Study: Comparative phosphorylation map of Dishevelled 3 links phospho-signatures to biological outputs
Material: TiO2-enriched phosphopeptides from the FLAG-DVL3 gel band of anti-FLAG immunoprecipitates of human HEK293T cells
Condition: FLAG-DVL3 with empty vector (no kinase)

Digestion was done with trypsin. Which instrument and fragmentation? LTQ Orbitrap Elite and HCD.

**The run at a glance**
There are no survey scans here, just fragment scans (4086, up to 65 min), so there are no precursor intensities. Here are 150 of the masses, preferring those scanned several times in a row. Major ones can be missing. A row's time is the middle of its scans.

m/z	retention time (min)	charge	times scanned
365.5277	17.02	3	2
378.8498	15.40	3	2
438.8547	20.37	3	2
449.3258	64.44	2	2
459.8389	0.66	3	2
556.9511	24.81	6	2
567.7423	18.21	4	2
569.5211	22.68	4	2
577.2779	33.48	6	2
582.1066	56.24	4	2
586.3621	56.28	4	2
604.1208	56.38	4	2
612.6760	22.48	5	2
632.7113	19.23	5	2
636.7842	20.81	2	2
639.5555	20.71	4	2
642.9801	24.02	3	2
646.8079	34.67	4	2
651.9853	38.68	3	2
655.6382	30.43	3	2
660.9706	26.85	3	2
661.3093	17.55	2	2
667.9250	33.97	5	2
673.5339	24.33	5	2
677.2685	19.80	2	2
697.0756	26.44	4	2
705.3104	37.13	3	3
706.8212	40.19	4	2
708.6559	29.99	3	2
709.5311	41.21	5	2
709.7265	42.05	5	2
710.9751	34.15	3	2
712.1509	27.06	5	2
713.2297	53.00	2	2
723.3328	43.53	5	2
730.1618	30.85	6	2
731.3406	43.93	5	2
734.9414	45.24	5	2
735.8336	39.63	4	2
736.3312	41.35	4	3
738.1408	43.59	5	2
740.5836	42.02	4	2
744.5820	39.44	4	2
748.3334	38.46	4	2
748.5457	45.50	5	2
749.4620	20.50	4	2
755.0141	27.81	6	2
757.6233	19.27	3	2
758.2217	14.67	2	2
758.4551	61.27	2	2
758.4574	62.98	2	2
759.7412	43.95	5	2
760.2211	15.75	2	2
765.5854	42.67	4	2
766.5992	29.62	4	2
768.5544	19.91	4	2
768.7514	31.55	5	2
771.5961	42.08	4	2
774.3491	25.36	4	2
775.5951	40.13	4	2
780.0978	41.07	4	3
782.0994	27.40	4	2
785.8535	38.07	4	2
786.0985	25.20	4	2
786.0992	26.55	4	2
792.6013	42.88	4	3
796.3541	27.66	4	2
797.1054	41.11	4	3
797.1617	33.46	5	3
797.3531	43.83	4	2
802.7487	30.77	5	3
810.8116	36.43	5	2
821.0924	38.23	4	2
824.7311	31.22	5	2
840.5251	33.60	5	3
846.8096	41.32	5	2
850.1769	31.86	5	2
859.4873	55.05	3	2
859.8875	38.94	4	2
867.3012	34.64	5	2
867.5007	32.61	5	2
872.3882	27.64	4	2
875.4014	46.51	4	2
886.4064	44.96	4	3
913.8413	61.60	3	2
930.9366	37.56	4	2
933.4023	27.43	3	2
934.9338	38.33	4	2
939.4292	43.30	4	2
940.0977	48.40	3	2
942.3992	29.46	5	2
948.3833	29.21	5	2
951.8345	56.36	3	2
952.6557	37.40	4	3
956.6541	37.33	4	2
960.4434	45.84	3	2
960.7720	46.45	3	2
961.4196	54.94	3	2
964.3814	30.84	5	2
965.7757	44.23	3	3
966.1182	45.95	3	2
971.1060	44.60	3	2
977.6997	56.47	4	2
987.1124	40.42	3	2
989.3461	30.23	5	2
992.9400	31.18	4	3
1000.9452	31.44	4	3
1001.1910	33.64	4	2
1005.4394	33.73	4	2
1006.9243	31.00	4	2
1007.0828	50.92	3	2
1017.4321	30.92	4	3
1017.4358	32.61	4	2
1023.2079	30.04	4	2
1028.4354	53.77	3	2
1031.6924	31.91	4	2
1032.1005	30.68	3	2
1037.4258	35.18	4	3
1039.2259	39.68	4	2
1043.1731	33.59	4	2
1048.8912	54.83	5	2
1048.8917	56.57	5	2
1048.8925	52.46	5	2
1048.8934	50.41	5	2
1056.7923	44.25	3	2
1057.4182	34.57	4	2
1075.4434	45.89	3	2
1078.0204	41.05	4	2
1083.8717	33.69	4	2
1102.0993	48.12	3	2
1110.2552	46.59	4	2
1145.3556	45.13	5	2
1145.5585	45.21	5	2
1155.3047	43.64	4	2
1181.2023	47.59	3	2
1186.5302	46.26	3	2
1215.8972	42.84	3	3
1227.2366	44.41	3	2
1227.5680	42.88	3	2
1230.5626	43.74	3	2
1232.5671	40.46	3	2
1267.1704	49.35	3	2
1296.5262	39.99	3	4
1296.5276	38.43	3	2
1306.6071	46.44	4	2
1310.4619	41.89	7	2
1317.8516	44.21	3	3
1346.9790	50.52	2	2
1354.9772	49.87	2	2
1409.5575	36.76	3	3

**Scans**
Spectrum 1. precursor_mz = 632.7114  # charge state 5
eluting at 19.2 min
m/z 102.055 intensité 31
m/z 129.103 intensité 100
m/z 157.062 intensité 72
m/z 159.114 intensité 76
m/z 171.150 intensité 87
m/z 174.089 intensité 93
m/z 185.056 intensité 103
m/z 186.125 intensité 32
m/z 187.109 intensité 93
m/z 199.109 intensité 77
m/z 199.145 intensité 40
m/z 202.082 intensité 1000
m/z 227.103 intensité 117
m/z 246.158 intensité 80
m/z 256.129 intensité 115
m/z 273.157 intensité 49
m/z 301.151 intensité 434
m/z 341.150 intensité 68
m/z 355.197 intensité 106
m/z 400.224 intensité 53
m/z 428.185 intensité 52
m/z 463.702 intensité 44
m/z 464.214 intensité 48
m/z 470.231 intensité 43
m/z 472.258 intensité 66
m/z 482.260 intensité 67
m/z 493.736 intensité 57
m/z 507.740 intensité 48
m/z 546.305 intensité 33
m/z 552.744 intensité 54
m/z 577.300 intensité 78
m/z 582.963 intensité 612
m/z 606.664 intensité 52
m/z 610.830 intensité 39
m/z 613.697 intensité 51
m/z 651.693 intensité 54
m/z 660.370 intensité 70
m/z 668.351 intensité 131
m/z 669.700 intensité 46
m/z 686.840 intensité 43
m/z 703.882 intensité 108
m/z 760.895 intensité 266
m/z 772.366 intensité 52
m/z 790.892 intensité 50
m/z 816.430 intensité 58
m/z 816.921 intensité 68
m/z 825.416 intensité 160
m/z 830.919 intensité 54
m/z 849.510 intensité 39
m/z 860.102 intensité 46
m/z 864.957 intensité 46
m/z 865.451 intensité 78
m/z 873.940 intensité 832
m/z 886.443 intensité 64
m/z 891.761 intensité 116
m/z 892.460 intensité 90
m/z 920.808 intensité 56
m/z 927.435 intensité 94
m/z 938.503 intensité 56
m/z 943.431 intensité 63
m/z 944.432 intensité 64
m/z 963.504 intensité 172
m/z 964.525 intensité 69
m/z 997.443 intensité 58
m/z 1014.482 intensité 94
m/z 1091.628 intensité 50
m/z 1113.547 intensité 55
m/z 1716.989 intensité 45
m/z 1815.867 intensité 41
Peptide candidates:
  SNVVSPTKNEDNGAPENSVEKPHEKPEAR - 90%
Source protein: La-related protein 4 (LARP4, Q71RC2)
Peak labels: 246.158 -> y2, 472.258 -> y4, 963.504 -> y8, 482.260 -> y8++, 546.305 -> y9++, 610.830 -> y10++, 703.882 -> y12++, 760.895 -> y13++, 825.416 -> y14++, 873.940 -> y15++, 582.963 -> y15+++, 891.761 -> y24+++, 202.082 -> b2, 301.151 -> b3, 400.224 -> b4, 185.056 -> b2-NH3, 470.231 -> b5-NH3, 174.089 -> a2, 273.157 -> a3, 159.114 -> int VS-CO, 171.150 -> int VV-CO, 187.109 -> int VS, 199.109 -> int PT, 199.145 -> int VV, 227.103 -> int PE, 355.197 -> int EKP, 102.055 -> immonium E

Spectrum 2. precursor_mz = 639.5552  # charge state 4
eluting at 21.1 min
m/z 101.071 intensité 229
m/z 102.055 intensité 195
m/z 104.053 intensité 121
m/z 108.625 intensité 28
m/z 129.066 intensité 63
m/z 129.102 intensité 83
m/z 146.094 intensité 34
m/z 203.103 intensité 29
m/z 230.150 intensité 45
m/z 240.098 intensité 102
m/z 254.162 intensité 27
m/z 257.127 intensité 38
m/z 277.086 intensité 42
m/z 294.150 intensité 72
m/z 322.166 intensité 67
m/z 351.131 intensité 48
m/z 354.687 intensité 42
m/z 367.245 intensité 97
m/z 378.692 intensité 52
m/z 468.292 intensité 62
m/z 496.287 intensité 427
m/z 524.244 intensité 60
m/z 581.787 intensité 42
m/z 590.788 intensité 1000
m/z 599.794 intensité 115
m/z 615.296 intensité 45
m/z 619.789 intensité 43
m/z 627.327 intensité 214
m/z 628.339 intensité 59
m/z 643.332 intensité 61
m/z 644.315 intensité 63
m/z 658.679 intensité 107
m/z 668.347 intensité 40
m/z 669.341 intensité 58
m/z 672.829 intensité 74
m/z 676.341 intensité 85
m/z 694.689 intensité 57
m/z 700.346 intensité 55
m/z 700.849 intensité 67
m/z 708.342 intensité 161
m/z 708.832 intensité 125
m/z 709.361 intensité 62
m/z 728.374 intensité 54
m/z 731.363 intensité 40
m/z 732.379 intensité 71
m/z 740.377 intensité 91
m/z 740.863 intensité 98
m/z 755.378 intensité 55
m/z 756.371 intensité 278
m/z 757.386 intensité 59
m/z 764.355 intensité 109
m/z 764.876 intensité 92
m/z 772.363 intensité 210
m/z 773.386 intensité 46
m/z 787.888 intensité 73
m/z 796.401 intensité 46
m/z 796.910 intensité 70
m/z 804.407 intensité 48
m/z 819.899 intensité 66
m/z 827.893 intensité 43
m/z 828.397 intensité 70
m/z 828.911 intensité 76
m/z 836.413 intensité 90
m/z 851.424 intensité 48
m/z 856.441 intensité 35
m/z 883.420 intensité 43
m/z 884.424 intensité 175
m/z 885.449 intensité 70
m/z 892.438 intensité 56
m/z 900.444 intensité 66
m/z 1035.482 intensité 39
Peptide candidates:
  RPLEMEQQQAYRPEM(ox)KTEM(ox)K - 99%
Source protein: Heterogeneous nuclear ribonucleoprotein U-like protein 1 (HNRNPUL1, Q9BUJ2)
Peak labels: 294.150 -> y2, 524.244 -> y4, 672.829 -> y10++, 708.342 -> y11++, 772.363 -> y12++, 254.162 -> b2, 367.245 -> b3, 496.287 -> b4, 627.327 -> b5, 756.371 -> b6, 378.692 -> b6++, 884.424 -> b7, 129.102 -> y1-H2O, 230.150 -> y2-CH4SO, 676.341 -> y11-CH4SO++, 827.893 -> y13-NH3++, 468.292 -> a4, 728.374 -> a6, 856.441 -> a7, 101.071 -> immonium Q, 102.055 -> immonium E, 104.053 -> immonium M, 828.397 -> y13-NH3++ isotope

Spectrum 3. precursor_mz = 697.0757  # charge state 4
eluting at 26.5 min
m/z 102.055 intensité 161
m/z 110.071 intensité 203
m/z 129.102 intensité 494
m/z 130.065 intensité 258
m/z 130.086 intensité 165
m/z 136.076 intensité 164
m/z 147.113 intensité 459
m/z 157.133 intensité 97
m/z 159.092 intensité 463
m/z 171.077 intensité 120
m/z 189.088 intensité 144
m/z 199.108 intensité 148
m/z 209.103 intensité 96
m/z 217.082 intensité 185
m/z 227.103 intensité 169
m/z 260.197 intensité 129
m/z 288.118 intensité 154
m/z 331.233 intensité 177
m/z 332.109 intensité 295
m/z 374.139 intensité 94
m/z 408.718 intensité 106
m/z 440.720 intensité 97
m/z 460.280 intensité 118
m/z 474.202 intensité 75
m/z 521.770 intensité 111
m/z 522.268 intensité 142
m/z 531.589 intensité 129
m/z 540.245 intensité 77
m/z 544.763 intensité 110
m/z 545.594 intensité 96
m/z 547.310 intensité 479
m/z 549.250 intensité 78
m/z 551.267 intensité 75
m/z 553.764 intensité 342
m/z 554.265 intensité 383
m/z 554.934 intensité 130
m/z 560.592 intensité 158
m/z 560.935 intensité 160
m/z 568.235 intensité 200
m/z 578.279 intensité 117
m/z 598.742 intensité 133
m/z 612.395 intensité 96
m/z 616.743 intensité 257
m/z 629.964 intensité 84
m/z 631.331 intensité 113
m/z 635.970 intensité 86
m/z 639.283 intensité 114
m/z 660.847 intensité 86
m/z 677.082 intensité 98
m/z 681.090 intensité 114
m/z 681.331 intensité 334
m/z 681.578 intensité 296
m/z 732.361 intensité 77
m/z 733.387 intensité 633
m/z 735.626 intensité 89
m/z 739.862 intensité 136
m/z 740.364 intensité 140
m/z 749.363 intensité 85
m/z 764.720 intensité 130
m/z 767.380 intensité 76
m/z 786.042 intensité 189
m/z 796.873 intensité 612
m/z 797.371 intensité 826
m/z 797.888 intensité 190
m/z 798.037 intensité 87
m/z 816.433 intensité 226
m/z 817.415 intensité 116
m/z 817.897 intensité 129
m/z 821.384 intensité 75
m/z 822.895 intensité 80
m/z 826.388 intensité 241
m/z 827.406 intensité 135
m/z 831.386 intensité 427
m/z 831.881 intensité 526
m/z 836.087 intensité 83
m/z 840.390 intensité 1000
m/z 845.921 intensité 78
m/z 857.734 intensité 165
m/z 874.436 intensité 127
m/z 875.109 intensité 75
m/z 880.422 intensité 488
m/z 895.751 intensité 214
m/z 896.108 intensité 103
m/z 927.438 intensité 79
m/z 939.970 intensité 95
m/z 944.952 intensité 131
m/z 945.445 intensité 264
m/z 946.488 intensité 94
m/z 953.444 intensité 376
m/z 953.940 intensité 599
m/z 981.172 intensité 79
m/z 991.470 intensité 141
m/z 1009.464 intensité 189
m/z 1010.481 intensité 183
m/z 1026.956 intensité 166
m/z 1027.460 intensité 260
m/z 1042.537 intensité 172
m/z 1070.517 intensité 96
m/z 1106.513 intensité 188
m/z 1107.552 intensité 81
Peptide candidates:
  TDDVHAKDNTRPGANSPEM(ox)WSEAIK - 99%
Source protein: ATP-dependent RNA helicase DDX1 (DDX1, Q92499)
Peak labels: 147.113 -> y1, 260.197 -> y2, 331.233 -> y3, 460.280 -> y4, 547.310 -> y5, 733.387 -> y6, 880.422 -> y7, 440.720 -> y7++, 1009.464 -> y8, 1106.513 -> y9, 553.764 -> y9++, 217.082 -> b2, 332.109 -> b3, 568.235 -> b5, 639.283 -> b6, 767.380 -> b7, 549.250 -> b10++, 739.862 -> b14++, 796.873 -> b15++, 531.589 -> b15+++, 840.390 -> b16++, 560.592 -> b16+++, 953.444 -> b18++, 635.970 -> b18+++, 1026.956 -> b19++, 129.102 -> y1-H2O, 130.086 -> y1-NH3, 408.718 -> y7-CH4SO++, 991.470 -> y8-H2O, 544.763 -> y9-H2O++, 749.363 -> b7-H2O, 540.245 -> b10-H2O++, 831.386 -> b16-H2O++, 831.881 -> b16-NH3++, 189.088 -> a2, 199.108 -> int PE-CO, 209.103 -> int HA, 227.103 -> int PE, 288.118 -> int SEA, 374.139 -> int PEM(ox), 474.202 -> int WSEA, 102.055 -> immonium E, 110.071 -> immonium H, 159.092 -> immonium W, 554.265 -> y9++ isotope, 740.364 -> b14++ isotope, 797.371 -> b15++ isotope, 953.940 -> b18++ isotope, 1027.460 -> b19++ isotope

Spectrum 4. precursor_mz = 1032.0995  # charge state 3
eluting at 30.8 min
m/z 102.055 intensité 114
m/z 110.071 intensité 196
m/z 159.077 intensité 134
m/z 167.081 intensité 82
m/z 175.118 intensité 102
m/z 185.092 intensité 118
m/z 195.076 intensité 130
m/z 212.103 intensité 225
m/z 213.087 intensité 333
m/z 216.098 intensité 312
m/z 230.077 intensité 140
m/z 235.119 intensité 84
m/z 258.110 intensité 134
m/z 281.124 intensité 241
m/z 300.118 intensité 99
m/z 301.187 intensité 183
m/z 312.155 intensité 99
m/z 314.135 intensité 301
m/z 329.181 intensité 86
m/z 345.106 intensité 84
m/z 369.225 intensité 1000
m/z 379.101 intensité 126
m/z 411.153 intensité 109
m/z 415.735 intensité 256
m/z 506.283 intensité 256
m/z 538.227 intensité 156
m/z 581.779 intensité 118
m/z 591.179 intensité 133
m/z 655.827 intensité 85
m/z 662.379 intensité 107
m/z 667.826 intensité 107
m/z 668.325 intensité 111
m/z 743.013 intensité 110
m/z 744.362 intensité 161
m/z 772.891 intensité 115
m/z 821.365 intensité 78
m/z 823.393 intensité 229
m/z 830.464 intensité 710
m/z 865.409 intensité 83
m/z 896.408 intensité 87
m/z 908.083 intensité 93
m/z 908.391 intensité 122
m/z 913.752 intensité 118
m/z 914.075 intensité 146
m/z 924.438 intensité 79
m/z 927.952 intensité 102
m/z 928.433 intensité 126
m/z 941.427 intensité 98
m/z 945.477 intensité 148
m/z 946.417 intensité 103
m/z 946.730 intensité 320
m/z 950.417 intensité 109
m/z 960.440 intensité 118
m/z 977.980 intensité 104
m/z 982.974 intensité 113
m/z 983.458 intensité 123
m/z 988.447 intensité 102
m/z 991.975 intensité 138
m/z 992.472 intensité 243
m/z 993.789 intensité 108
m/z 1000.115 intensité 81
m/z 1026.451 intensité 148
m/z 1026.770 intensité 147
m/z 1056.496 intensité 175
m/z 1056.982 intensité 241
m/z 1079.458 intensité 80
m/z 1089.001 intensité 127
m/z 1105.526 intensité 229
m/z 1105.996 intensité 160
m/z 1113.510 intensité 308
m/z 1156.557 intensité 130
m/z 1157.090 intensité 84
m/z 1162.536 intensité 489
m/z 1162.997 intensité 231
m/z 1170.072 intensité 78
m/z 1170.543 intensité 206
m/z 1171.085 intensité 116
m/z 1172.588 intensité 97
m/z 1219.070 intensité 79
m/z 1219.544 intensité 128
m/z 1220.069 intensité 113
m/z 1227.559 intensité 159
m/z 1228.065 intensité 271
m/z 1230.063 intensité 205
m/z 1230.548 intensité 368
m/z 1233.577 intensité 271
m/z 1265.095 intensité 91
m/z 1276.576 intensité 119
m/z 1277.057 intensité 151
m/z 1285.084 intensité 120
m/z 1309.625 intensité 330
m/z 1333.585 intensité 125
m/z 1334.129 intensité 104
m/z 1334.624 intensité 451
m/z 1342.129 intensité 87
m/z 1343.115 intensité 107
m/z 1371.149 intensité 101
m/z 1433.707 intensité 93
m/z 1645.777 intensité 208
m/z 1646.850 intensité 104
Peptide candidates:
  AGEPNS(ph)PDAEEANSPDVTAGC(cam)DPAGVHPPR - 75%
  AGEPNSPDAEEANS(ph)PDVTAGC(cam)DPAGVHPPR - 15%
Same sequence; the site is what is uncertain.
Source protein: RNA cytosine C(5)-methyltransferase NSUN2 (NSUN2, Q08J23)
Peak labels under the best match: 175.118 -> y1, 369.225 -> y3, 506.283 -> y4, 662.379 -> y6, 830.464 -> y8, 415.735 -> y8++, 945.477 -> y9, 1105.526 -> y10, 1162.536 -> y11, 581.779 -> y11++, 1233.577 -> y12, 1334.624 -> y13, 667.826 -> y13++, 1433.707 -> y14, 1645.777 -> y16, 823.393 -> y16++, 1230.063 -> y24++, 258.110 -> b3, 538.227 -> b6-H3PO4, 300.118 -> int SPD, 312.155 -> int PDV, 329.181 -> int VTAG, 379.101 -> int PNS(ph), 591.179 -> int PNS(ph)PD, 102.055 -> immonium E, 110.071 -> immonium H, 668.325 -> y13++ isotope

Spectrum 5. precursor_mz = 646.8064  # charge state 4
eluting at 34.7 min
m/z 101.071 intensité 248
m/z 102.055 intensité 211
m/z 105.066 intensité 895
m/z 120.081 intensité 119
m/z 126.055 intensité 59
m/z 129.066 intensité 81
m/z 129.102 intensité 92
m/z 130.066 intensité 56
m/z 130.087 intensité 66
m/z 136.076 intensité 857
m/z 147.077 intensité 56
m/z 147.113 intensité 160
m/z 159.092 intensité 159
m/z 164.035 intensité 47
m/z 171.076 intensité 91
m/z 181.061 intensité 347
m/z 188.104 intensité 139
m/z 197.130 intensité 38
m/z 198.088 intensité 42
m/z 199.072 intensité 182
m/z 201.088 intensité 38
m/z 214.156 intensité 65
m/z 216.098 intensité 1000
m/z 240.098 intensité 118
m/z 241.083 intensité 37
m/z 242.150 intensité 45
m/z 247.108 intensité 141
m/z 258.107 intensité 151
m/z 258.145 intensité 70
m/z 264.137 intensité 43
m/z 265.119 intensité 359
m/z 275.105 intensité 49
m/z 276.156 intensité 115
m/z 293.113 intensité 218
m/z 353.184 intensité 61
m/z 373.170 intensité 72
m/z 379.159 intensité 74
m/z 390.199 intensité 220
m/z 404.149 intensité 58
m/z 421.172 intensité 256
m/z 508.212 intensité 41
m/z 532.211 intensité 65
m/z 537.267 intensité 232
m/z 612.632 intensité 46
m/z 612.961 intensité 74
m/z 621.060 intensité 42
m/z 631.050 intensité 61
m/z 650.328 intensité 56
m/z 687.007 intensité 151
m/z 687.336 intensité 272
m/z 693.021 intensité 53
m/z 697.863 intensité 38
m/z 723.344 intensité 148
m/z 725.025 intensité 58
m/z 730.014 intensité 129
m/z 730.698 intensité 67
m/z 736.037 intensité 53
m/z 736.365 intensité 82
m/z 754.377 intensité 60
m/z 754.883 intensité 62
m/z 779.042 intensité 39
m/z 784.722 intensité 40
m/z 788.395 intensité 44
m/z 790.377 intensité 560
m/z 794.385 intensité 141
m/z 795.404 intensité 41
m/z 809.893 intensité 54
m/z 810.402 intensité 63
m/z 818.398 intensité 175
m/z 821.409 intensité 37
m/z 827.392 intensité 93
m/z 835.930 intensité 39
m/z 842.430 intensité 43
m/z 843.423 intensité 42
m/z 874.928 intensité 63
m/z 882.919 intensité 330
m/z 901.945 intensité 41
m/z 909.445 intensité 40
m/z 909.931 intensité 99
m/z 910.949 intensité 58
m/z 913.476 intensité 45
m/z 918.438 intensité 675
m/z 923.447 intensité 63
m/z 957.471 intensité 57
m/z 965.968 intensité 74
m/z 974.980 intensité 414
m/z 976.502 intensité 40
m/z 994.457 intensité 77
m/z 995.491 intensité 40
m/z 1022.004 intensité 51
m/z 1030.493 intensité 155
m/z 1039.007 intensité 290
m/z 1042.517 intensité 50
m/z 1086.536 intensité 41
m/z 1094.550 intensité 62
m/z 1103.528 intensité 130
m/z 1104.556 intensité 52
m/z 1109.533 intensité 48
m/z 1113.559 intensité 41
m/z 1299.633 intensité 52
Peptide candidates:
  SQYEQLAEQNRKDAEAWFNEK - 99%
Source protein: Keratin, type I cytoskeletal 10 (KRT10, P13645) (or a close relative), a common contaminant
Peak labels: 147.113 -> y1, 276.156 -> y2, 390.199 -> y3, 537.267 -> y4, 723.344 -> y5, 794.385 -> y6, 994.457 -> y8, 754.377 -> y12++, 818.398 -> y13++, 882.919 -> y14++, 918.438 -> y15++, 612.632 -> y15+++, 974.980 -> y16++, 650.328 -> y16+++, 1039.007 -> y17++, 693.021 -> y17+++, 1103.528 -> y18++, 790.377 -> y19+++, 216.098 -> b2, 379.159 -> b3, 508.212 -> b4, 129.102 -> y1-H2O, 130.087 -> y1-NH3, 258.145 -> y2-H2O, 130.066 -> y2-NH3++, 373.170 -> y3-NH3, 809.893 -> y13-NH3++, 909.445 -> y15-H2O++, 909.931 -> y15-NH3++, 965.968 -> y16-H2O++, 1030.493 -> y17-NH3++, 198.088 -> b2-H2O, 199.072 -> b2-NH3, 188.104 -> a2, 201.088 -> int AE, 214.156 -> int QL-CO, 240.098 -> int EQ-H2O, 242.150 -> int QL, 258.107 -> int EQ, 265.119 -> int YE-CO, 275.105 -> int YE-H2O, 293.113 -> int YE, 421.172 -> int QYE, 101.071 -> immonium Q, 102.055 -> immonium E, 120.081 -> immonium F, 136.076 -> immonium Y, 159.092 -> immonium W, 754.883 -> y12++ isotope, 810.402 -> y13-NH3++ isotope

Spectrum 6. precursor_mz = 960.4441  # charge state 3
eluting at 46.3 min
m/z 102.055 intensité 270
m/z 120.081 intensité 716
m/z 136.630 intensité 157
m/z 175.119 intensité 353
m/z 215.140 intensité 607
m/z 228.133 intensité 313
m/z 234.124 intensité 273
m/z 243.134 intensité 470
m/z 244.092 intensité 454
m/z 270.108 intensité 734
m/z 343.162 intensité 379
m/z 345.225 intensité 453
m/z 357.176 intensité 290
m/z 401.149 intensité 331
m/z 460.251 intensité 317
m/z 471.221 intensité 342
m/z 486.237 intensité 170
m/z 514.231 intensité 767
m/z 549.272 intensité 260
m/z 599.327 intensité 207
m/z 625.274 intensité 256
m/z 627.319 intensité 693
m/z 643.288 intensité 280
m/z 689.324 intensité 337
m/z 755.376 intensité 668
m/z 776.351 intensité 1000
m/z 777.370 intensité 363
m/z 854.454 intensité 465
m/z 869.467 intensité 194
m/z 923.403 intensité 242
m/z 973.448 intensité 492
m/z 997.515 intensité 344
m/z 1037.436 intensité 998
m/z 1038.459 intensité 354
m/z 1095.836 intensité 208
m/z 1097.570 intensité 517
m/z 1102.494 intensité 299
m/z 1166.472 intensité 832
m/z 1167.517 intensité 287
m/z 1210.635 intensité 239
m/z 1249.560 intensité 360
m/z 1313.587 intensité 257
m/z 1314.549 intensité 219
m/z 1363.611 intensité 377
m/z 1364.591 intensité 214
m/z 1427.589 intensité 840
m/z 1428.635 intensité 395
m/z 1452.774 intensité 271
Peptide candidates:
  IEPGDMLLQVNEINFENM(ox)SNDDAVR - 99%
Source protein: Segment polarity protein dishevelled homolog DVL-3 (DVL3, Q92997)
Peak labels: 175.119 -> y1, 345.225 -> y3, 460.251 -> y4, 689.324 -> y6, 776.351 -> y7, 923.403 -> y8, 1037.436 -> y9, 1166.472 -> y10, 1427.589 -> y12, 243.134 -> b2, 643.288 -> b6, 997.515 -> b9, 1210.635 -> b11, 625.274 -> b6-H2O, 215.140 -> a2, 228.133 -> int QV, 244.092 -> int NE, 270.108 -> int PGD, 343.162 -> int VNE, 357.176 -> int NEI, 401.149 -> int PGDM, 471.221 -> int QVNE, 514.231 -> int PGDML, 627.319 -> int PGDMLL, 102.055 -> immonium E, 120.081 -> immonium F

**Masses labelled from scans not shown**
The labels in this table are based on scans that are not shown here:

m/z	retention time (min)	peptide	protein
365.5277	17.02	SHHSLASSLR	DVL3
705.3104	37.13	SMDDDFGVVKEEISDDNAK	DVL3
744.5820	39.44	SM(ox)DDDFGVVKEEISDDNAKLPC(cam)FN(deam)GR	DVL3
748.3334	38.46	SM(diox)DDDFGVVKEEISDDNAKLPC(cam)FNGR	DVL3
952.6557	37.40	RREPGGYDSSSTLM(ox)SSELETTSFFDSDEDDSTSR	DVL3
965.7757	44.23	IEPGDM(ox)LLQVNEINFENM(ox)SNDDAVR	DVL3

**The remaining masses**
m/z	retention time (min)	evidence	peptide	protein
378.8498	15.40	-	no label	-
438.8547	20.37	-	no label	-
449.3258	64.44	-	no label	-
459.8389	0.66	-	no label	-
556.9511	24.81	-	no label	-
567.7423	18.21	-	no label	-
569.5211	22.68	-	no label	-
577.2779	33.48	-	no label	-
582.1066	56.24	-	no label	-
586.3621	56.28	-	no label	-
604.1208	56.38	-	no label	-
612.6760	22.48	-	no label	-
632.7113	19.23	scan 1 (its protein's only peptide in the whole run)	SNVVSPTKNEDNGAPENSVEKPHEKPEAR	LARP4 (rests on one peptide)
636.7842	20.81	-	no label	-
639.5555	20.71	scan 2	RPLEMEQQQAYRPEM(ox)KTEM(ox)K	HNRNPUL1
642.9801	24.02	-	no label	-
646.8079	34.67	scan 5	SQYEQLAEQNRKDAEAWFNEK	KRT10 (or a close relative), a contaminant
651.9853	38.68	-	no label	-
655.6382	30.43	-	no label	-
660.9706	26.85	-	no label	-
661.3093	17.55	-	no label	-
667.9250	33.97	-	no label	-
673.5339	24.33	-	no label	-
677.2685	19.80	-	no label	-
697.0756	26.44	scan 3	TDDVHAKDNTRPGANSPEM(ox)WSEAIK	DDX1
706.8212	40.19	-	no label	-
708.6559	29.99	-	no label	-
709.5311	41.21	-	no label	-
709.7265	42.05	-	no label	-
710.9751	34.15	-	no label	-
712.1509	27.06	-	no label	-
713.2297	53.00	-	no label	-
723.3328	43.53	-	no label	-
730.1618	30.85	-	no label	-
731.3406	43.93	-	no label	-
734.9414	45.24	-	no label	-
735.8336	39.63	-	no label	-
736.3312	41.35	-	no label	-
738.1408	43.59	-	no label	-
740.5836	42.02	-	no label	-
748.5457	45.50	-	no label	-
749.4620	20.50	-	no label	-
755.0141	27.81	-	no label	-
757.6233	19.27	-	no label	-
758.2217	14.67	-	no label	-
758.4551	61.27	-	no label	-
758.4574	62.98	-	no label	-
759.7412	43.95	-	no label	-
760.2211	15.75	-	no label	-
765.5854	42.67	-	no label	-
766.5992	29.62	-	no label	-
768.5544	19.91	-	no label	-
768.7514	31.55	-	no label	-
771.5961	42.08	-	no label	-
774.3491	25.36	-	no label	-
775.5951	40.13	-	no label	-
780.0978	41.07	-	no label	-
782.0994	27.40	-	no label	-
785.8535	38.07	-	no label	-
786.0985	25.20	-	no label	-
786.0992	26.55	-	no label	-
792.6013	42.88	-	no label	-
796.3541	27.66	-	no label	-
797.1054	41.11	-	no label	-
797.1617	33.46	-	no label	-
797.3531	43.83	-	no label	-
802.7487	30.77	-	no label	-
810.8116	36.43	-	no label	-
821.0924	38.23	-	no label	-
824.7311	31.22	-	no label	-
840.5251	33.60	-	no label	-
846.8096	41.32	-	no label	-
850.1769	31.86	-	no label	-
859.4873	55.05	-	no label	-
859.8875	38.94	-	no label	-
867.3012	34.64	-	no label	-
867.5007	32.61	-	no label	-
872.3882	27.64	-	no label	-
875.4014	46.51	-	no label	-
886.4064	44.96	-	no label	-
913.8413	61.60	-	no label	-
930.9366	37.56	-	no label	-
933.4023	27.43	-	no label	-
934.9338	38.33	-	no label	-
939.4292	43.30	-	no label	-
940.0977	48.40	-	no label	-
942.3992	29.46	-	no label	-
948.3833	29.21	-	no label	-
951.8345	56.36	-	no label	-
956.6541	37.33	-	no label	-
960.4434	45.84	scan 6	IEPGDMLLQVNEINFENM(ox)SNDDAVR	DVL3
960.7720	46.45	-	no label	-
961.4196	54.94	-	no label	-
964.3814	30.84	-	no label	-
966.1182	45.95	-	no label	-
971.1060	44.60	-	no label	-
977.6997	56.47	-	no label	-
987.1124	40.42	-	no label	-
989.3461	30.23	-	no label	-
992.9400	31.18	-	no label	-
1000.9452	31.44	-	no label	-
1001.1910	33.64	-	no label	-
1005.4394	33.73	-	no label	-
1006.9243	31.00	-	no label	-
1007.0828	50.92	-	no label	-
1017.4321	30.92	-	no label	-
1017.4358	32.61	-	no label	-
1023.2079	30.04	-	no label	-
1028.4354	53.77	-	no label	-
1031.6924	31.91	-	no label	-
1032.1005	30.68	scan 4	AGEPNS(ph)PDAEEANSPDVTAGC(cam)DPAGVHPPR (site uncertain)	NSUN2
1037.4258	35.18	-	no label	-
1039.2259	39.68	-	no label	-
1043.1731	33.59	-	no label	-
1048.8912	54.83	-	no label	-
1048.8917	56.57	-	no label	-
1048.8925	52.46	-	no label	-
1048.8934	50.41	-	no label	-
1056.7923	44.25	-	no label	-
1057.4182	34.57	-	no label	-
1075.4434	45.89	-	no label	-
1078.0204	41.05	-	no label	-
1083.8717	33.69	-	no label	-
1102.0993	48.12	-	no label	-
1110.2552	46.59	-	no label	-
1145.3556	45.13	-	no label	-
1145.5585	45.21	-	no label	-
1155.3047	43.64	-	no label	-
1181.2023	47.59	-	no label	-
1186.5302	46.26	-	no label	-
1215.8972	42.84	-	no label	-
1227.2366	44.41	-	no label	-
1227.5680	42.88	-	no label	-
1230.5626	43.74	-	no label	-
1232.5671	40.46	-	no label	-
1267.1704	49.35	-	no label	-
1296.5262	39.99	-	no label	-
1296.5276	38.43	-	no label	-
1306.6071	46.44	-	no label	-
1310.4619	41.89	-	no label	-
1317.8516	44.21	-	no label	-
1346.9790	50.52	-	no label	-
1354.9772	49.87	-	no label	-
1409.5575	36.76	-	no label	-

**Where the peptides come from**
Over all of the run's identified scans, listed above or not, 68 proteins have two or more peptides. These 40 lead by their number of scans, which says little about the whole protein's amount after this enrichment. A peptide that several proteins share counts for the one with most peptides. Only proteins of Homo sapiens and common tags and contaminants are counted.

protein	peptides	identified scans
Segment polarity protein dishevelled homolog DVL-3 (DVL3, Q92997)	57	170
Heat shock protein HSP 90-beta (HSP90AB1, P08238)	22	24
Heterogeneous nuclear ribonucleoprotein U-like protein 1 (HNRNPUL1, Q9BUJ2)	14	20
Nucleolar RNA helicase 2 (DDX21, Q9NR30)	12	16
Segment polarity protein dishevelled homolog DVL-2 (DVL2, O14641)	5	10
DNA replication licensing factor MCM3 (MCM3, P25205)	7	9
RNA cytosine C(5)-methyltransferase NSUN2 (NSUN2, Q08J23)	7	9
RNA-binding protein EWS (EWSR1, Q01844)	6	9
X-ray repair cross-complementing protein 5 (XRCC5, P13010)	7	8
Keratin, type I cytoskeletal 9 (KRT9, P35527), a common contaminant	7	7
Cell division cycle 5-like protein (CDC5L, Q99459)	5	7
Dixin (DIXDC1, Q155Q3)	4	7
Heat shock protein HSP 90-alpha (HSP90AA1, P07900)	6	6
Endoplasmin (HSP90B1, P14625)	6	6
DNA ligase 3 (LIG3, P49916)	6	6
Keratin, type II cytoskeletal 1 (KRT1, P04264), a common contaminant	6	6
N-alpha-acetyltransferase 15, NatA auxiliary subunit (NAA15, Q9BXJ9)	4	6
General transcription and DNA repair factor IIH helicase/translocase subunit XPB (ERCC3, P19447)	5	5
Nucleolin (NCL, P19338)	5	5
ATP-dependent RNA helicase DDX1 (DDX1, Q92499)	4	5
Keratin, type I cytoskeletal 10 (KRT10, P13645), a common contaminant	4	5
26S proteasome non-ATPase regulatory subunit 2 (PSMD2, Q13200)	3	5
FACT complex subunit SSRP1 (SSRP1, Q08945)	3	5
Zinc phosphodiesterase ELAC protein 2 (ELAC2, Q9BQ52)	4	4
WD repeat-containing protein 70 (WDR70, Q9NW82)	4	4
A-kinase anchor protein 8-like (AKAP8L, Q9ULX6)	3	4
RNA-binding protein FUS (FUS, P35637)	3	4
DNA replication licensing factor MCM7 (MCM7, P33993)	3	4
Transducin-like enhancer protein 3 (TLE3, Q04726)	3	3
Coiled-coil domain-containing protein 8 (CCDC8, Q9H0W5)	3	3
Kinesin-like protein KIF2A (KIF2A, O00139)	3	3
General transcription factor 3C polypeptide 3 (GTF3C3, Q9Y5Q9)	3	3
Exosome complex component 10 (EXOSC10, Q01780)	3	3
Elongation factor 2 (EEF2, P13639)	3	3
DNA replication licensing factor MCM4 (MCM4, P33991)	3	3
DNA replication licensing factor MCM6 (MCM6, Q14566)	3	3
Trypsin (P00761, Sus scrofa), a common contaminant	3	3
Isoform 2 of Phosphatidylinositol 4-kinase beta (PI4KB, Q9UBF8-2)	3	3
LIM domain and actin-binding protein 1 (LIMA1, Q9UHB6)	2	3
Small ubiquitin-related modifier 1 (SUMO1, P63165)	2	3